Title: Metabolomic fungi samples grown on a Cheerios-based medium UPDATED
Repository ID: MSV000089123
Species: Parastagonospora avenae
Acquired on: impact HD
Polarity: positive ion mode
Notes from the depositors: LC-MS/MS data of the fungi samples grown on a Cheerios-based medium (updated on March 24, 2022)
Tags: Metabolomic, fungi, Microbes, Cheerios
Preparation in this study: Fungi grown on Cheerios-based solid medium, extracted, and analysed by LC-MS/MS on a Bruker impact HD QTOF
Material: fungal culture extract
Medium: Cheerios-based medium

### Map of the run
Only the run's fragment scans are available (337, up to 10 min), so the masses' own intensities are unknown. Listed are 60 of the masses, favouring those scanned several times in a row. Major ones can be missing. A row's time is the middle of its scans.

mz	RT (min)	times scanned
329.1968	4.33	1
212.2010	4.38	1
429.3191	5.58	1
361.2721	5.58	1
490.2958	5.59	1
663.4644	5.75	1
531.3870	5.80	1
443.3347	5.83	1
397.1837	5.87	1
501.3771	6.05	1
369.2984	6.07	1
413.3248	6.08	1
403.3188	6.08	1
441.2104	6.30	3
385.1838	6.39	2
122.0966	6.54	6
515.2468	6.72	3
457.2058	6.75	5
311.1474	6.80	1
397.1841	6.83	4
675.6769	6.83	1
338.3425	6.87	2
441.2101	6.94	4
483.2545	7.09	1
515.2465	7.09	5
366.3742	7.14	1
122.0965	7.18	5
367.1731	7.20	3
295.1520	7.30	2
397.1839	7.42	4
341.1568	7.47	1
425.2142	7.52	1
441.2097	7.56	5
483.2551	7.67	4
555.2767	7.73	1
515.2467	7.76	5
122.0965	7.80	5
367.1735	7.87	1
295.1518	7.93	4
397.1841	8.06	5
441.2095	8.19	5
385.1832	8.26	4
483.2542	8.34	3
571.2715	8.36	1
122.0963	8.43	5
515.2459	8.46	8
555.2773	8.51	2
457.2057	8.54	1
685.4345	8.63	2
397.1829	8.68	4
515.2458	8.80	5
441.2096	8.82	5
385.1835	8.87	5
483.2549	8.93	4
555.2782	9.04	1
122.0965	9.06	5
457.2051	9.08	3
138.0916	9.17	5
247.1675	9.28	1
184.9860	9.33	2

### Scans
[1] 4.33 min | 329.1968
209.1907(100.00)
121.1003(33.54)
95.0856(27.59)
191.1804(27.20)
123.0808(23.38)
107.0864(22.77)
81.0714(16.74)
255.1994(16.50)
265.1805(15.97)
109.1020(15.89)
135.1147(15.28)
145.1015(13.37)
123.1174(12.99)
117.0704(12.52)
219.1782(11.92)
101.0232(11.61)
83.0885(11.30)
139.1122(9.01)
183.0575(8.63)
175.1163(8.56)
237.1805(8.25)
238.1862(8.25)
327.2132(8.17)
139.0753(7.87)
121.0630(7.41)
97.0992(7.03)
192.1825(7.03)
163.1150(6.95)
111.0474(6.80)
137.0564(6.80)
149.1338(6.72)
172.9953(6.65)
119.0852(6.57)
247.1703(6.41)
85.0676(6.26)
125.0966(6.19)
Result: Likely CCCCCCCCCCC(C(=O)O)C1(C(=O)O)CCC(=O)O1 or a close isomer (C17H28O6, [M+H]+).
Annotated peaks: 265.1805 = C16H25O3+ loss of CH2O2 + H2O | 247.1703 = C16H23O2+ | 209.1907 = C14H25O+ | 191.1804 = C14H23+ | 145.1015 = C11H13+ | 139.1122 = C9H15O+ | 139.0753 = C8H11O2+ | 125.0966 = C8H13O+ | 123.1174 = C9H15+ | 121.1003 = C9H13+ | 119.0852 = C9H11+ | 117.0704 = C9H9+ | 109.1020 = C8H13+ | 107.0864 = C8H11+ | 101.0232 = C4H5O3+ | 95.0856 = C7H11+

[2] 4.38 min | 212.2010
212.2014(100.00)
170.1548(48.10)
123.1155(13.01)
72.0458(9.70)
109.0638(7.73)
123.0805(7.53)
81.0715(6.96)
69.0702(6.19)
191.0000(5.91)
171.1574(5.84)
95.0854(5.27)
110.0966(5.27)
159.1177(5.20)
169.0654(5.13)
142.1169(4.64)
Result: C13H26NO+; most likely C13H25NO as [M+H]+. No structure assigned.
Annotated peaks: 212.2014 = precursor | 170.1548 = C10H20NO+ loss of C3H6 | 123.1155 = C9H15+ loss of C4H11NO | 110.0966 = C7H12N+ | 109.0638 = C7H9O+ | 95.0854 = C7H11+ | 69.0702 = C5H9+
Ranked candidates for C13H25NO [M+H]+: N-Ethyl-4-menthane-3-carboxamide, CCNC(=O)C1CC(C)CCC1C(C)C, p=33% | N,N,2-trimethyl-1-propan-2-ylcyclohexane-1-carboxamide, CC(C)C1(C(=O)N(C)C)CCCCC1C, p=3% | other, p=64%

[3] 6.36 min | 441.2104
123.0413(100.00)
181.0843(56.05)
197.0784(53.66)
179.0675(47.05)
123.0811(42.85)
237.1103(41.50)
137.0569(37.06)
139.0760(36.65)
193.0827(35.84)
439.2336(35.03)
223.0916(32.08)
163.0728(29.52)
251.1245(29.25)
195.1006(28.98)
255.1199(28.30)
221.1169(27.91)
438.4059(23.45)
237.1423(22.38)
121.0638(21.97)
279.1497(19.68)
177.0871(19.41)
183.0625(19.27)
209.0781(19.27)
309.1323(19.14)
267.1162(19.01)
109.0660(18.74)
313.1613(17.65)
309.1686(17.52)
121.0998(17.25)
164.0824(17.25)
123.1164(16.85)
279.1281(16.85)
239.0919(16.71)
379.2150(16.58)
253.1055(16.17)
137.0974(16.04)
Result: C20H34NaO9+; most likely C20H34O9 as [M+Na]+. No structure assigned. A better scan would help confirm this.
Annotated peaks: 313.1613 = C14H26NaO6+ | 309.1323 = C14H22NaO6+ | 251.1245 = C12H20NaO4+ | 239.0919 = C12H15O5+ | 221.1169 = C13H17O3+ | 164.0824 = C10H12O2+• | 139.0760 = C8H11O2+ | 123.1164 = C9H15+ | 121.0998 = C9H13+

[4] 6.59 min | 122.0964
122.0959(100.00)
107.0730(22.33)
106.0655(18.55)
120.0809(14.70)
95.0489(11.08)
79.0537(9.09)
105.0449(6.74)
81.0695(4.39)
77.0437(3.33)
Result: C8H12N+; most likely C8H11N as [M+H]+. No structure assigned.
Annotated peaks: 122.0959 = precursor | 107.0730 = C7H9N+• | 106.0655 = C7H8N+ loss of CH4 | 81.0695 = C6H9+ loss of C2H3N | 79.0537 = C6H7+ loss of C2H5N
Ranked candidates for C8H11N [M+H]+: 2,4,6-Trimethylpyridine, Cc1cc(C)nc(C)c1, p=38% | 2,3,6-trimethylpyridine, Cc1ccc(C)c(C)n1, p=4% | other, p=58%

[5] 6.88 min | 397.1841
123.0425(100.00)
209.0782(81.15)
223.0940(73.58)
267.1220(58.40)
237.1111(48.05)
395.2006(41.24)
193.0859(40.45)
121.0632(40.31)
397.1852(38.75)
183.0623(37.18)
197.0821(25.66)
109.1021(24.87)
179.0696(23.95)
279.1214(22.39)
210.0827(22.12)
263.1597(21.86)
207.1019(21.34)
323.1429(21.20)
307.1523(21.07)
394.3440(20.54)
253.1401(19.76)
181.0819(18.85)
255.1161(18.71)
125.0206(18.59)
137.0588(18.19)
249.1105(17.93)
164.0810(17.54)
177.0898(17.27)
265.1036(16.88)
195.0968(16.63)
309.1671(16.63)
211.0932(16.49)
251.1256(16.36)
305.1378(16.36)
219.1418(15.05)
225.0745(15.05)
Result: C18H30NaO8+; most likely C18H30O8 as [M+Na]+. No structure assigned. A better scan would help confirm this.
Annotated peaks: 397.1852 = precursor | 305.1378 = C17H21O5+ | 265.1036 = C12H18NaO5+ | 263.1597 = C14H24NaO3+ | 253.1401 = C12H22NaO4+ | 251.1256 = C12H20NaO4+ | 249.1105 = C12H18NaO4+ | 223.0940 = C10H16NaO4+ | 211.0932 = C9H16NaO4+ | 207.1019 = C12H15O3+ | 125.0206 = C4H6NaO3+ | 109.1021 = C8H13+

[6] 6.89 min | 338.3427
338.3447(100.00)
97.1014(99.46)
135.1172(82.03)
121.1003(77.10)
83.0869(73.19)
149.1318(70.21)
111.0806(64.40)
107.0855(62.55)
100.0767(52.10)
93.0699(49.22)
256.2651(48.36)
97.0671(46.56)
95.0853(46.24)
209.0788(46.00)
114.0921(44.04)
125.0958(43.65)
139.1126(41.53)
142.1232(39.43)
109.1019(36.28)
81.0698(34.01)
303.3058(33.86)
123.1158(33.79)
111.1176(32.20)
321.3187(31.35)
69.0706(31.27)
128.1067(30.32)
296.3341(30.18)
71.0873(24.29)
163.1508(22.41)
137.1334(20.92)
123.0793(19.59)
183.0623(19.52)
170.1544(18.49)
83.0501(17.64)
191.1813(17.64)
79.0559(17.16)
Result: Level 3: C22H43NO | [M+H]+ | FA 22:1 amide or isomer. Double-bond position and branching are not determined.
Annotated peaks: 338.3447 = precursor | 303.3058 = C22H39+ loss of H2O + NH3 | 170.1544 = C10H20NO+ | 149.1318 = C11H17+ | 142.1232 = C8H16NO+ | 139.1126 = C9H15O+ | 137.1334 = C10H17+ | 135.1172 = C10H15+ | 128.1067 = C7H14NO+ | 125.0958 = C8H13O+ | 123.1158 = C9H15+ | 121.1003 = C9H13+ | 114.0921 = C6H12NO+ | 111.1176 = C8H15+ | 111.0806 = C7H11O+ | 109.1019 = C8H13+ | 107.0855 = C8H11+ | 100.0767 = C5H10NO+ | 97.1014 = C7H13+ | 95.0853 = C7H11+ | 93.0699 = C7H9+ | 81.0698 = C6H9+ | 69.0706 = C5H9+

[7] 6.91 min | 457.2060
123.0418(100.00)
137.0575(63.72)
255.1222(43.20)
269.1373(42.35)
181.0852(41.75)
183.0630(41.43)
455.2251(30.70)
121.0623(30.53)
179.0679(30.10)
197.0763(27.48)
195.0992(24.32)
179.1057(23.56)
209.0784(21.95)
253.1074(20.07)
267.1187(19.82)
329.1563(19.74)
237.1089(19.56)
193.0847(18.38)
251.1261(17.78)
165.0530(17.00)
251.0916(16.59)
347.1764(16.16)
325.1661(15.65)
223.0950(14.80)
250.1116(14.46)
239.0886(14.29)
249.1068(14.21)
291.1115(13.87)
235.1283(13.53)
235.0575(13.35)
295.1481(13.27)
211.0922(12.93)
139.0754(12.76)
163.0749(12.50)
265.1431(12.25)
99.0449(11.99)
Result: C20H34NaO10+; most likely C20H34O10 as [M+Na]+. No structure assigned. A better scan would help confirm this.
Annotated peaks: 325.1661 = C17H25O6+ | 265.1431 = C15H21O4+ | 253.1074 = C13H17O5+ | 251.0916 = C13H15O5+ | 239.0886 = C10H16NaO5+ | 235.0575 = C10H12NaO5+ | 211.0922 = C9H16NaO4+ | 179.1057 = C11H15O2+ | 139.0754 = C8H11O2+ | 99.0449 = C5H7O2+

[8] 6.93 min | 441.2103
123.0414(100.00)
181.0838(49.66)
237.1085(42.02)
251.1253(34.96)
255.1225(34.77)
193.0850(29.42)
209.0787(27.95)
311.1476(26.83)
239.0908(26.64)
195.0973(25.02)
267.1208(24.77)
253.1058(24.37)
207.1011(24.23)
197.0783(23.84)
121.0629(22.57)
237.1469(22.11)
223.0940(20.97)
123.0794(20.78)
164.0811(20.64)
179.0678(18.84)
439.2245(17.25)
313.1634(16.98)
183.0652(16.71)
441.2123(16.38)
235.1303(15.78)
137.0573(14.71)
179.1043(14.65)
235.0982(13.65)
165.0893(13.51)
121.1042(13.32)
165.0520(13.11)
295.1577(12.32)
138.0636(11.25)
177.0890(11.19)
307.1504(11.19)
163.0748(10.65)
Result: C20H34NaO9+; most likely C20H34O9 as [M+Na]+. No structure assigned. A better scan would help confirm this.
Annotated peaks: 441.2123 = precursor | 307.1504 = C15H24NaO5+ | 239.0908 = C12H15O5+ | 223.0940 = C10H16NaO4+ | 207.1011 = C12H15O3+ | 179.1043 = C9H16NaO2+ | 165.0893 = C8H14NaO2+

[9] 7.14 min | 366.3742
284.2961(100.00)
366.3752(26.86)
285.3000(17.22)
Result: C24H48NO+; most likely C24H47NO as [M+H]+. No structure assigned. A better scan would help confirm this.
Annotated peaks: 366.3752 = precursor | 284.2961 = C18H38NO+ loss of C6H10
Ranked candidates for C24H47NO [M+H]+: N-cyclohexyloctadecanamide, CCCCCCCCCCCCCCCCCC(=O)NC1CCCCC1, p=33% | other, p=67%

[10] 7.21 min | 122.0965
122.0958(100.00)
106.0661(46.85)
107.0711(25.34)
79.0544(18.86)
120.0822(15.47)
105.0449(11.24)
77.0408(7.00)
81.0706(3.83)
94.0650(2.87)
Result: C8H12N+; most likely C8H11N as [M+H]+. No structure assigned. Likely class: Pyridines and derivatives.
Annotated peaks: 122.0958 = precursor | 106.0661 = C7H8N+ loss of CH4 | 94.0650 = C6H8N+ loss of C2H4 | 81.0706 = C6H9+ loss of C2H3N | 79.0544 = C6H7+ loss of C2H5N
Ranked candidates for C8H11N [M+H]+: 2,4,6-Trimethylpyridine, Cc1cc(C)nc(C)c1, p=38% | 2,3,6-trimethylpyridine, Cc1ccc(C)c(C)n1, p=4% | other, p=58%

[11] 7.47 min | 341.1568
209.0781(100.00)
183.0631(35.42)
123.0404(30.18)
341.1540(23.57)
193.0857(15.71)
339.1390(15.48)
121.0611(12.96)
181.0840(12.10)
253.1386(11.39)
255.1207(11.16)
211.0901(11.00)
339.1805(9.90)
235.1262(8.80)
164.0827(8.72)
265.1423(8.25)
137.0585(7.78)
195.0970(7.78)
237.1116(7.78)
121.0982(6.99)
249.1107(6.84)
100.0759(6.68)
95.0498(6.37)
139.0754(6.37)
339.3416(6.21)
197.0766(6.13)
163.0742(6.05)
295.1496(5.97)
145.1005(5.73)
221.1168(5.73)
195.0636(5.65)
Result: C15H26NaO7+; most likely C15H26O7 as [M+Na]+. No structure assigned. A better scan would help confirm this.
Annotated peaks: 341.1540 = precursor | 253.1386 = C12H22NaO4+ loss of C3H4O3 | 221.1168 = C13H17O3+ | 195.0636 = C8H12NaO4+ | 145.1005 = C11H13+ | 139.0754 = C8H11O2+ | 95.0498 = C6H7O+

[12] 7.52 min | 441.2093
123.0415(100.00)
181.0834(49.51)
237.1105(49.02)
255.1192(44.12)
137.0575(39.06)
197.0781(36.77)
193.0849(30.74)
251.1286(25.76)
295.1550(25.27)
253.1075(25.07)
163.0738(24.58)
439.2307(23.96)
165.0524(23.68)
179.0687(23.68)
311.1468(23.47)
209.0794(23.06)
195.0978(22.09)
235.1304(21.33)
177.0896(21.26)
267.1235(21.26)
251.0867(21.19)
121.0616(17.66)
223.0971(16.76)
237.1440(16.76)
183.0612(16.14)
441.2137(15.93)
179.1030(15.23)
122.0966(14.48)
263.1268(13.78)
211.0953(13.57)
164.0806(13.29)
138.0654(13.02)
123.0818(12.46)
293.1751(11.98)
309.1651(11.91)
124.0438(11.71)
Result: C20H34NaO9+; most likely C20H34O9 as [M+Na]+. No structure assigned. A better scan would help confirm this.
Annotated peaks: 441.2137 = precursor | 309.1651 = C15H26NaO5+ | 293.1751 = C17H25O4+ | 263.1268 = C13H20NaO4+ | 253.1075 = C13H17O5+ | 251.1286 = C14H19O4+ | 251.0867 = C11H16NaO5+ | 237.1440 = C12H22NaO3+ | 223.0971 = C12H15O4+ | 211.0953 = C11H15O4+ | 179.1030 = C9H16NaO2+

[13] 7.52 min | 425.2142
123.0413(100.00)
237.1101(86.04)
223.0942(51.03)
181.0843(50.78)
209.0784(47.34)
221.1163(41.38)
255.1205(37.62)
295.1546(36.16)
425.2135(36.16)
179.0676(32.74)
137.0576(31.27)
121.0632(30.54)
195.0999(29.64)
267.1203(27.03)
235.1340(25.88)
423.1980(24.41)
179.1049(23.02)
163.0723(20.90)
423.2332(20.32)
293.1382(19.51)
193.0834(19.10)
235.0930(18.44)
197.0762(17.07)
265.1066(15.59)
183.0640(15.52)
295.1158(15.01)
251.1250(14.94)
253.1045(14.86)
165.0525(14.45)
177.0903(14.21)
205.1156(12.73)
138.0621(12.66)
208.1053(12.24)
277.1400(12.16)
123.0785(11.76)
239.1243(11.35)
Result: C20H34NaO8+; most likely C20H34O8 as [M+Na]+. No structure assigned.
Annotated peaks: 425.2135 = precursor | 295.1158 = C13H20NaO6+ | 277.1400 = C14H22NaO4+ | 253.1045 = C11H18NaO5+ | 251.1250 = C12H20NaO4+ | 239.1243 = C11H20NaO4+ | 235.0930 = C11H16NaO4+ | 223.0942 = C10H16NaO4+ | 221.1163 = C13H17O3+

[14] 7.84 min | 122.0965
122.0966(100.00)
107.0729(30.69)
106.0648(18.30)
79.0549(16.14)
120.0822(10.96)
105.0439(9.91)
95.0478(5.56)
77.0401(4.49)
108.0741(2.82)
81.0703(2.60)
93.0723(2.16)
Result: C8H12N+; most likely C8H11N as [M+H]+. No structure assigned. Likely class: Pyridines and derivatives.
Annotated peaks: 122.0966 = precursor | 107.0729 = C7H9N+• | 106.0648 = C7H8N+ loss of CH4 | 81.0703 = C6H9+ loss of C2H3N | 79.0549 = C6H7+ loss of C2H5N
Ranked candidates for C8H11N [M+H]+: 2,4,6-Trimethylpyridine, Cc1cc(C)nc(C)c1, p=38% | 2,3,6-trimethylpyridine, Cc1ccc(C)c(C)n1, p=4% | other, p=58%

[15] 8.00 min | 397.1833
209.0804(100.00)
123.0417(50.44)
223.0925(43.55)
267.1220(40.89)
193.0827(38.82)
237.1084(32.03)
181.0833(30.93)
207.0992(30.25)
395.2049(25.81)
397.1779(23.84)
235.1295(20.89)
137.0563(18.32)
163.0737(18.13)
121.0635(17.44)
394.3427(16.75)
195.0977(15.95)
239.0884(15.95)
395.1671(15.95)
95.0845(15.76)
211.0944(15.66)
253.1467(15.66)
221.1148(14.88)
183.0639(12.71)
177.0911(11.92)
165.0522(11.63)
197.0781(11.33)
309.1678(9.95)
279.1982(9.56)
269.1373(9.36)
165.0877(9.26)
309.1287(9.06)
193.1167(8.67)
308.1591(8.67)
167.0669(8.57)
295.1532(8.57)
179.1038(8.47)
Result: C18H30NaO8+; most likely C18H30O8 as [M+Na]+. No structure assigned. A better scan would help confirm this.
Annotated peaks: 397.1779 = precursor | 309.1287 = C14H22NaO6+ loss of C4H8O2 | 239.0884 = C10H16NaO5+ | 223.0925 = C10H16NaO4+ | 221.1148 = C11H18NaO3+ | 207.0992 = C10H16NaO3+ | 179.1038 = C9H16NaO2+ | 167.0669 = C7H12NaO3+ | 165.0877 = C8H14NaO2+ | 95.0845 = C7H11+

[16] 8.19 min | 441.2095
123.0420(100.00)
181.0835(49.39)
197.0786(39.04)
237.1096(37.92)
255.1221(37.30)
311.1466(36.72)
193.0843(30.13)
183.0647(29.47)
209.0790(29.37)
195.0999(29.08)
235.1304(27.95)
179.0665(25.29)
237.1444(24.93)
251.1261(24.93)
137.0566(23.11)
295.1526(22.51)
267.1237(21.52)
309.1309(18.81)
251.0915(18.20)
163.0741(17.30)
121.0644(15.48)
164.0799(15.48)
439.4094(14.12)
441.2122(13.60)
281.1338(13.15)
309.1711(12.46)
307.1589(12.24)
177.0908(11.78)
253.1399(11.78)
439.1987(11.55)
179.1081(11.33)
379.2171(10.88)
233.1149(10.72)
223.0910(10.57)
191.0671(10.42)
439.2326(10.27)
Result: C20H34NaO9+; most likely C20H34O9 as [M+Na]+. No structure assigned. A better scan would help confirm this.
Annotated peaks: 441.2122 = precursor | 309.1711 = C17H25O5+ | 309.1309 = C14H22NaO6+ | 281.1338 = C13H22NaO5+ | 253.1399 = C12H22NaO4+ | 237.1444 = C12H22NaO3+ | 191.0671 = C9H12NaO3+

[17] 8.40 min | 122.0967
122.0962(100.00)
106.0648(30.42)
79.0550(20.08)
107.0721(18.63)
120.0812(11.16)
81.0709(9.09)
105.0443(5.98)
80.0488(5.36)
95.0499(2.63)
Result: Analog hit: 3,5-Dimethylpyridine | Cc1cncc(C)c1 | [M+H]+ | delta +14.0157 | +CH2. (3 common, 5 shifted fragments) Formula C8H11N, [M+H]+. Reads as one more CH2 (methylated form or homolog). The scaffold is a hypothesis.
Annotated peaks: 122.0962 = precursor | 107.0721 = C7H9N+• | 106.0648 = C7H8N+ loss of CH4 | 81.0709 = C6H9+ loss of C2H3N | 80.0488 = C5H6N+ loss of C3H6 | 79.0550 = C6H7+ loss of C2H5N

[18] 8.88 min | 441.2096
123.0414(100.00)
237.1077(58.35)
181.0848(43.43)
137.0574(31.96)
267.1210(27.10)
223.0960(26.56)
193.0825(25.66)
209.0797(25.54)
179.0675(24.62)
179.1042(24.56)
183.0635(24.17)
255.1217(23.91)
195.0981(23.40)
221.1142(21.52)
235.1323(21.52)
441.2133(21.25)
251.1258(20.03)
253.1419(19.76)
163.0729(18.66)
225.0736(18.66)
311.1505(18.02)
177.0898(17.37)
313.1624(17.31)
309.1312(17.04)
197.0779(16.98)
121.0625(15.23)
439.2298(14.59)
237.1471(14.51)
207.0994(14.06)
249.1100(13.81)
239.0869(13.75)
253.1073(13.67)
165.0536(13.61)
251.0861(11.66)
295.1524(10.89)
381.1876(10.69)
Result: C20H34NaO9+; most likely C20H34O9 as [M+Na]+. No structure assigned. A better scan would help confirm this.
Annotated peaks: 441.2133 = precursor | 381.1876 = C18H30NaO7+ loss of C2H4O2 | 311.1505 = C16H23O6+ | 309.1312 = C14H22NaO6+ | 253.1073 = C13H17O5+ | 249.1100 = C12H18NaO4+ | 239.0869 = C10H16NaO5+ | 223.0960 = C12H15O4+ | 221.1142 = C11H18NaO3+ | 207.0994 = C10H16NaO3+ | 179.1042 = C9H16NaO2+

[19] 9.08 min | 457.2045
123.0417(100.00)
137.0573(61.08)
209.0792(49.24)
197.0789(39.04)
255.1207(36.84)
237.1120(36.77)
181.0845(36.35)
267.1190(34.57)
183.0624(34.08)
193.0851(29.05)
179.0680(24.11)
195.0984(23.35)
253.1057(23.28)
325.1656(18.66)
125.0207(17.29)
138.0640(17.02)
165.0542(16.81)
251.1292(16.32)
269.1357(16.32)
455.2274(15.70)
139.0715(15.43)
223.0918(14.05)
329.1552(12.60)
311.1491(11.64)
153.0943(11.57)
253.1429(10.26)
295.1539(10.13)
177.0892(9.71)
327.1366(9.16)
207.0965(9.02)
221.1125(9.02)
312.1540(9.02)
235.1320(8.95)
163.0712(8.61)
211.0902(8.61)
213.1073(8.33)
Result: C20H34NaO10+; most likely C20H34O10 as [M+Na]+. No structure assigned.
Annotated peaks: 329.1552 = C14H26NaO7+ | 325.1656 = C17H25O6+ | 311.1491 = C16H23O6+ | 253.1429 = C14H21O4+ | 139.0715 = C6H12NaO2+ | 125.0207 = C4H6NaO3+

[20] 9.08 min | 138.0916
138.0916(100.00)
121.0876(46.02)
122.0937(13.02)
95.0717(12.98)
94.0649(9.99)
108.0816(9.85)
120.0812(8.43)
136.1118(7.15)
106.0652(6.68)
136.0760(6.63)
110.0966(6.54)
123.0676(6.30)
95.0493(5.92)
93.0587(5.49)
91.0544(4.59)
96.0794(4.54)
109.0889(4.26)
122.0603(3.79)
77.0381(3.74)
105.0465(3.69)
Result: C8H12NO+; most likely C8H11NO as [M+H]+. No structure assigned.
Annotated peaks: 138.0916 = precursor | 122.0603 = C7H8NO+ loss of CH4 | 121.0876 = C8H11N+• | 120.0812 = C8H10N+ loss of H2O | 110.0966 = C7H12N+ loss of CO | 108.0816 = C7H10N+ loss of CH2O | 106.0652 = C7H8N+ loss of CH4O | 96.0794 = C6H10N+ loss of C2H2O | 95.0493 = C6H7O+ loss of C2H5N | 94.0649 = C6H8N+ loss of C2H4O | 91.0544 = C7H7+ loss of CH5NO | 77.0381 = C6H5+ loss of C2H7NO

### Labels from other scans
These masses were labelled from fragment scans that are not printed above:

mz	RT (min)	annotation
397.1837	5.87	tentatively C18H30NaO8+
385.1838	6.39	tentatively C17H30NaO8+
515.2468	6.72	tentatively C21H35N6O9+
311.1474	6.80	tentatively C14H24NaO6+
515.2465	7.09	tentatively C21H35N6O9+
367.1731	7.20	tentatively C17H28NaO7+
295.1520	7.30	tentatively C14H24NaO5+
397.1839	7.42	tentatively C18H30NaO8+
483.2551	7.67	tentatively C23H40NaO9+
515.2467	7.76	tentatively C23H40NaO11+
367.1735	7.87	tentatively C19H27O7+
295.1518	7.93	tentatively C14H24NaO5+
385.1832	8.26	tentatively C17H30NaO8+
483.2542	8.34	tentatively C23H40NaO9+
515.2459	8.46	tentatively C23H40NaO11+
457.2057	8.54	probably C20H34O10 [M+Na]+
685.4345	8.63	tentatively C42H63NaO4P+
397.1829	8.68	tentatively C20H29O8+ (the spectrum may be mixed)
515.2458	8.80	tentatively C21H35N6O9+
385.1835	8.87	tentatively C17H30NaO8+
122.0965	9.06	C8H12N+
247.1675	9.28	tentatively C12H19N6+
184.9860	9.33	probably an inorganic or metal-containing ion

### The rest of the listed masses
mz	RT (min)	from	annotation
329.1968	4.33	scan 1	likely CCCCCCCCCCC(C(=O)O)C1(C(=O)O)CCC(=O)O1 or an isomer, C17H28O6 [M+H]+
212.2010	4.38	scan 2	probably C13H25NO [M+H]+
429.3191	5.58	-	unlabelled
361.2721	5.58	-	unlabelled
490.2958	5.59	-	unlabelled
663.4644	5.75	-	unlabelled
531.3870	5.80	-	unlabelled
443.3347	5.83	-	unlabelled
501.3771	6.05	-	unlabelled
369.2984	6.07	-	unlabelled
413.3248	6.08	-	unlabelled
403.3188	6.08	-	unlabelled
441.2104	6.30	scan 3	probably C20H34O9 [M+Na]+
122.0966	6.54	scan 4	probably C8H11N [M+H]+
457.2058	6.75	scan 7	probably C20H34O10 [M+Na]+
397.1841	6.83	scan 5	probably C18H30O8 [M+Na]+
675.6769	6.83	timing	probably [2M+H]+ of the molecule that gives 338.3425 (tentatively FA 22:1 amide or an isomer), usually a lab contaminant
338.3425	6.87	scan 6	tentatively FA 22:1 amide or an isomer, C22H43NO [M+H]+, usually a lab contaminant
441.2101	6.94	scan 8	probably C20H34O9 [M+Na]+
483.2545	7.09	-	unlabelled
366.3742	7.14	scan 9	probably C24H47NO [M+H]+
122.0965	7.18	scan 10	probably C8H11N [M+H]+
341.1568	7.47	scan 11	probably C15H26O7 [M+Na]+
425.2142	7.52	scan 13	probably C20H34O8 [M+Na]+
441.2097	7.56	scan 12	probably C20H34O9 [M+Na]+
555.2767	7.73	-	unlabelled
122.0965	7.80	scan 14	probably C8H11N [M+H]+
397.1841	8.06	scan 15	probably C18H30O8 [M+Na]+
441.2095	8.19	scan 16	probably C20H34O9 [M+Na]+
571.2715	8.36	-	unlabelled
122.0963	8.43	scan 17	probably C8H11N [M+H]+
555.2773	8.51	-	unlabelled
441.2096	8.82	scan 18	probably C20H34O9 [M+Na]+
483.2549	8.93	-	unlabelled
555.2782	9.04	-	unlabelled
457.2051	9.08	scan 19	probably C20H34O10 [M+Na]+
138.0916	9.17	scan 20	probably C8H11NO [M+H]+

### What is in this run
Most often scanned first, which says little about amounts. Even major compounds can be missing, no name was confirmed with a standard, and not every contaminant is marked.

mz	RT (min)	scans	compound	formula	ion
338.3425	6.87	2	tentatively FA 22:1 amide or an isomer, usually a lab contaminant	C22H43NO	[M+H]+
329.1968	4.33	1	likely CCCCCCCCCCC(C(=O)O)C1(C(=O)O)CCC(=O)O1 or an isomer	C17H28O6	[M+H]+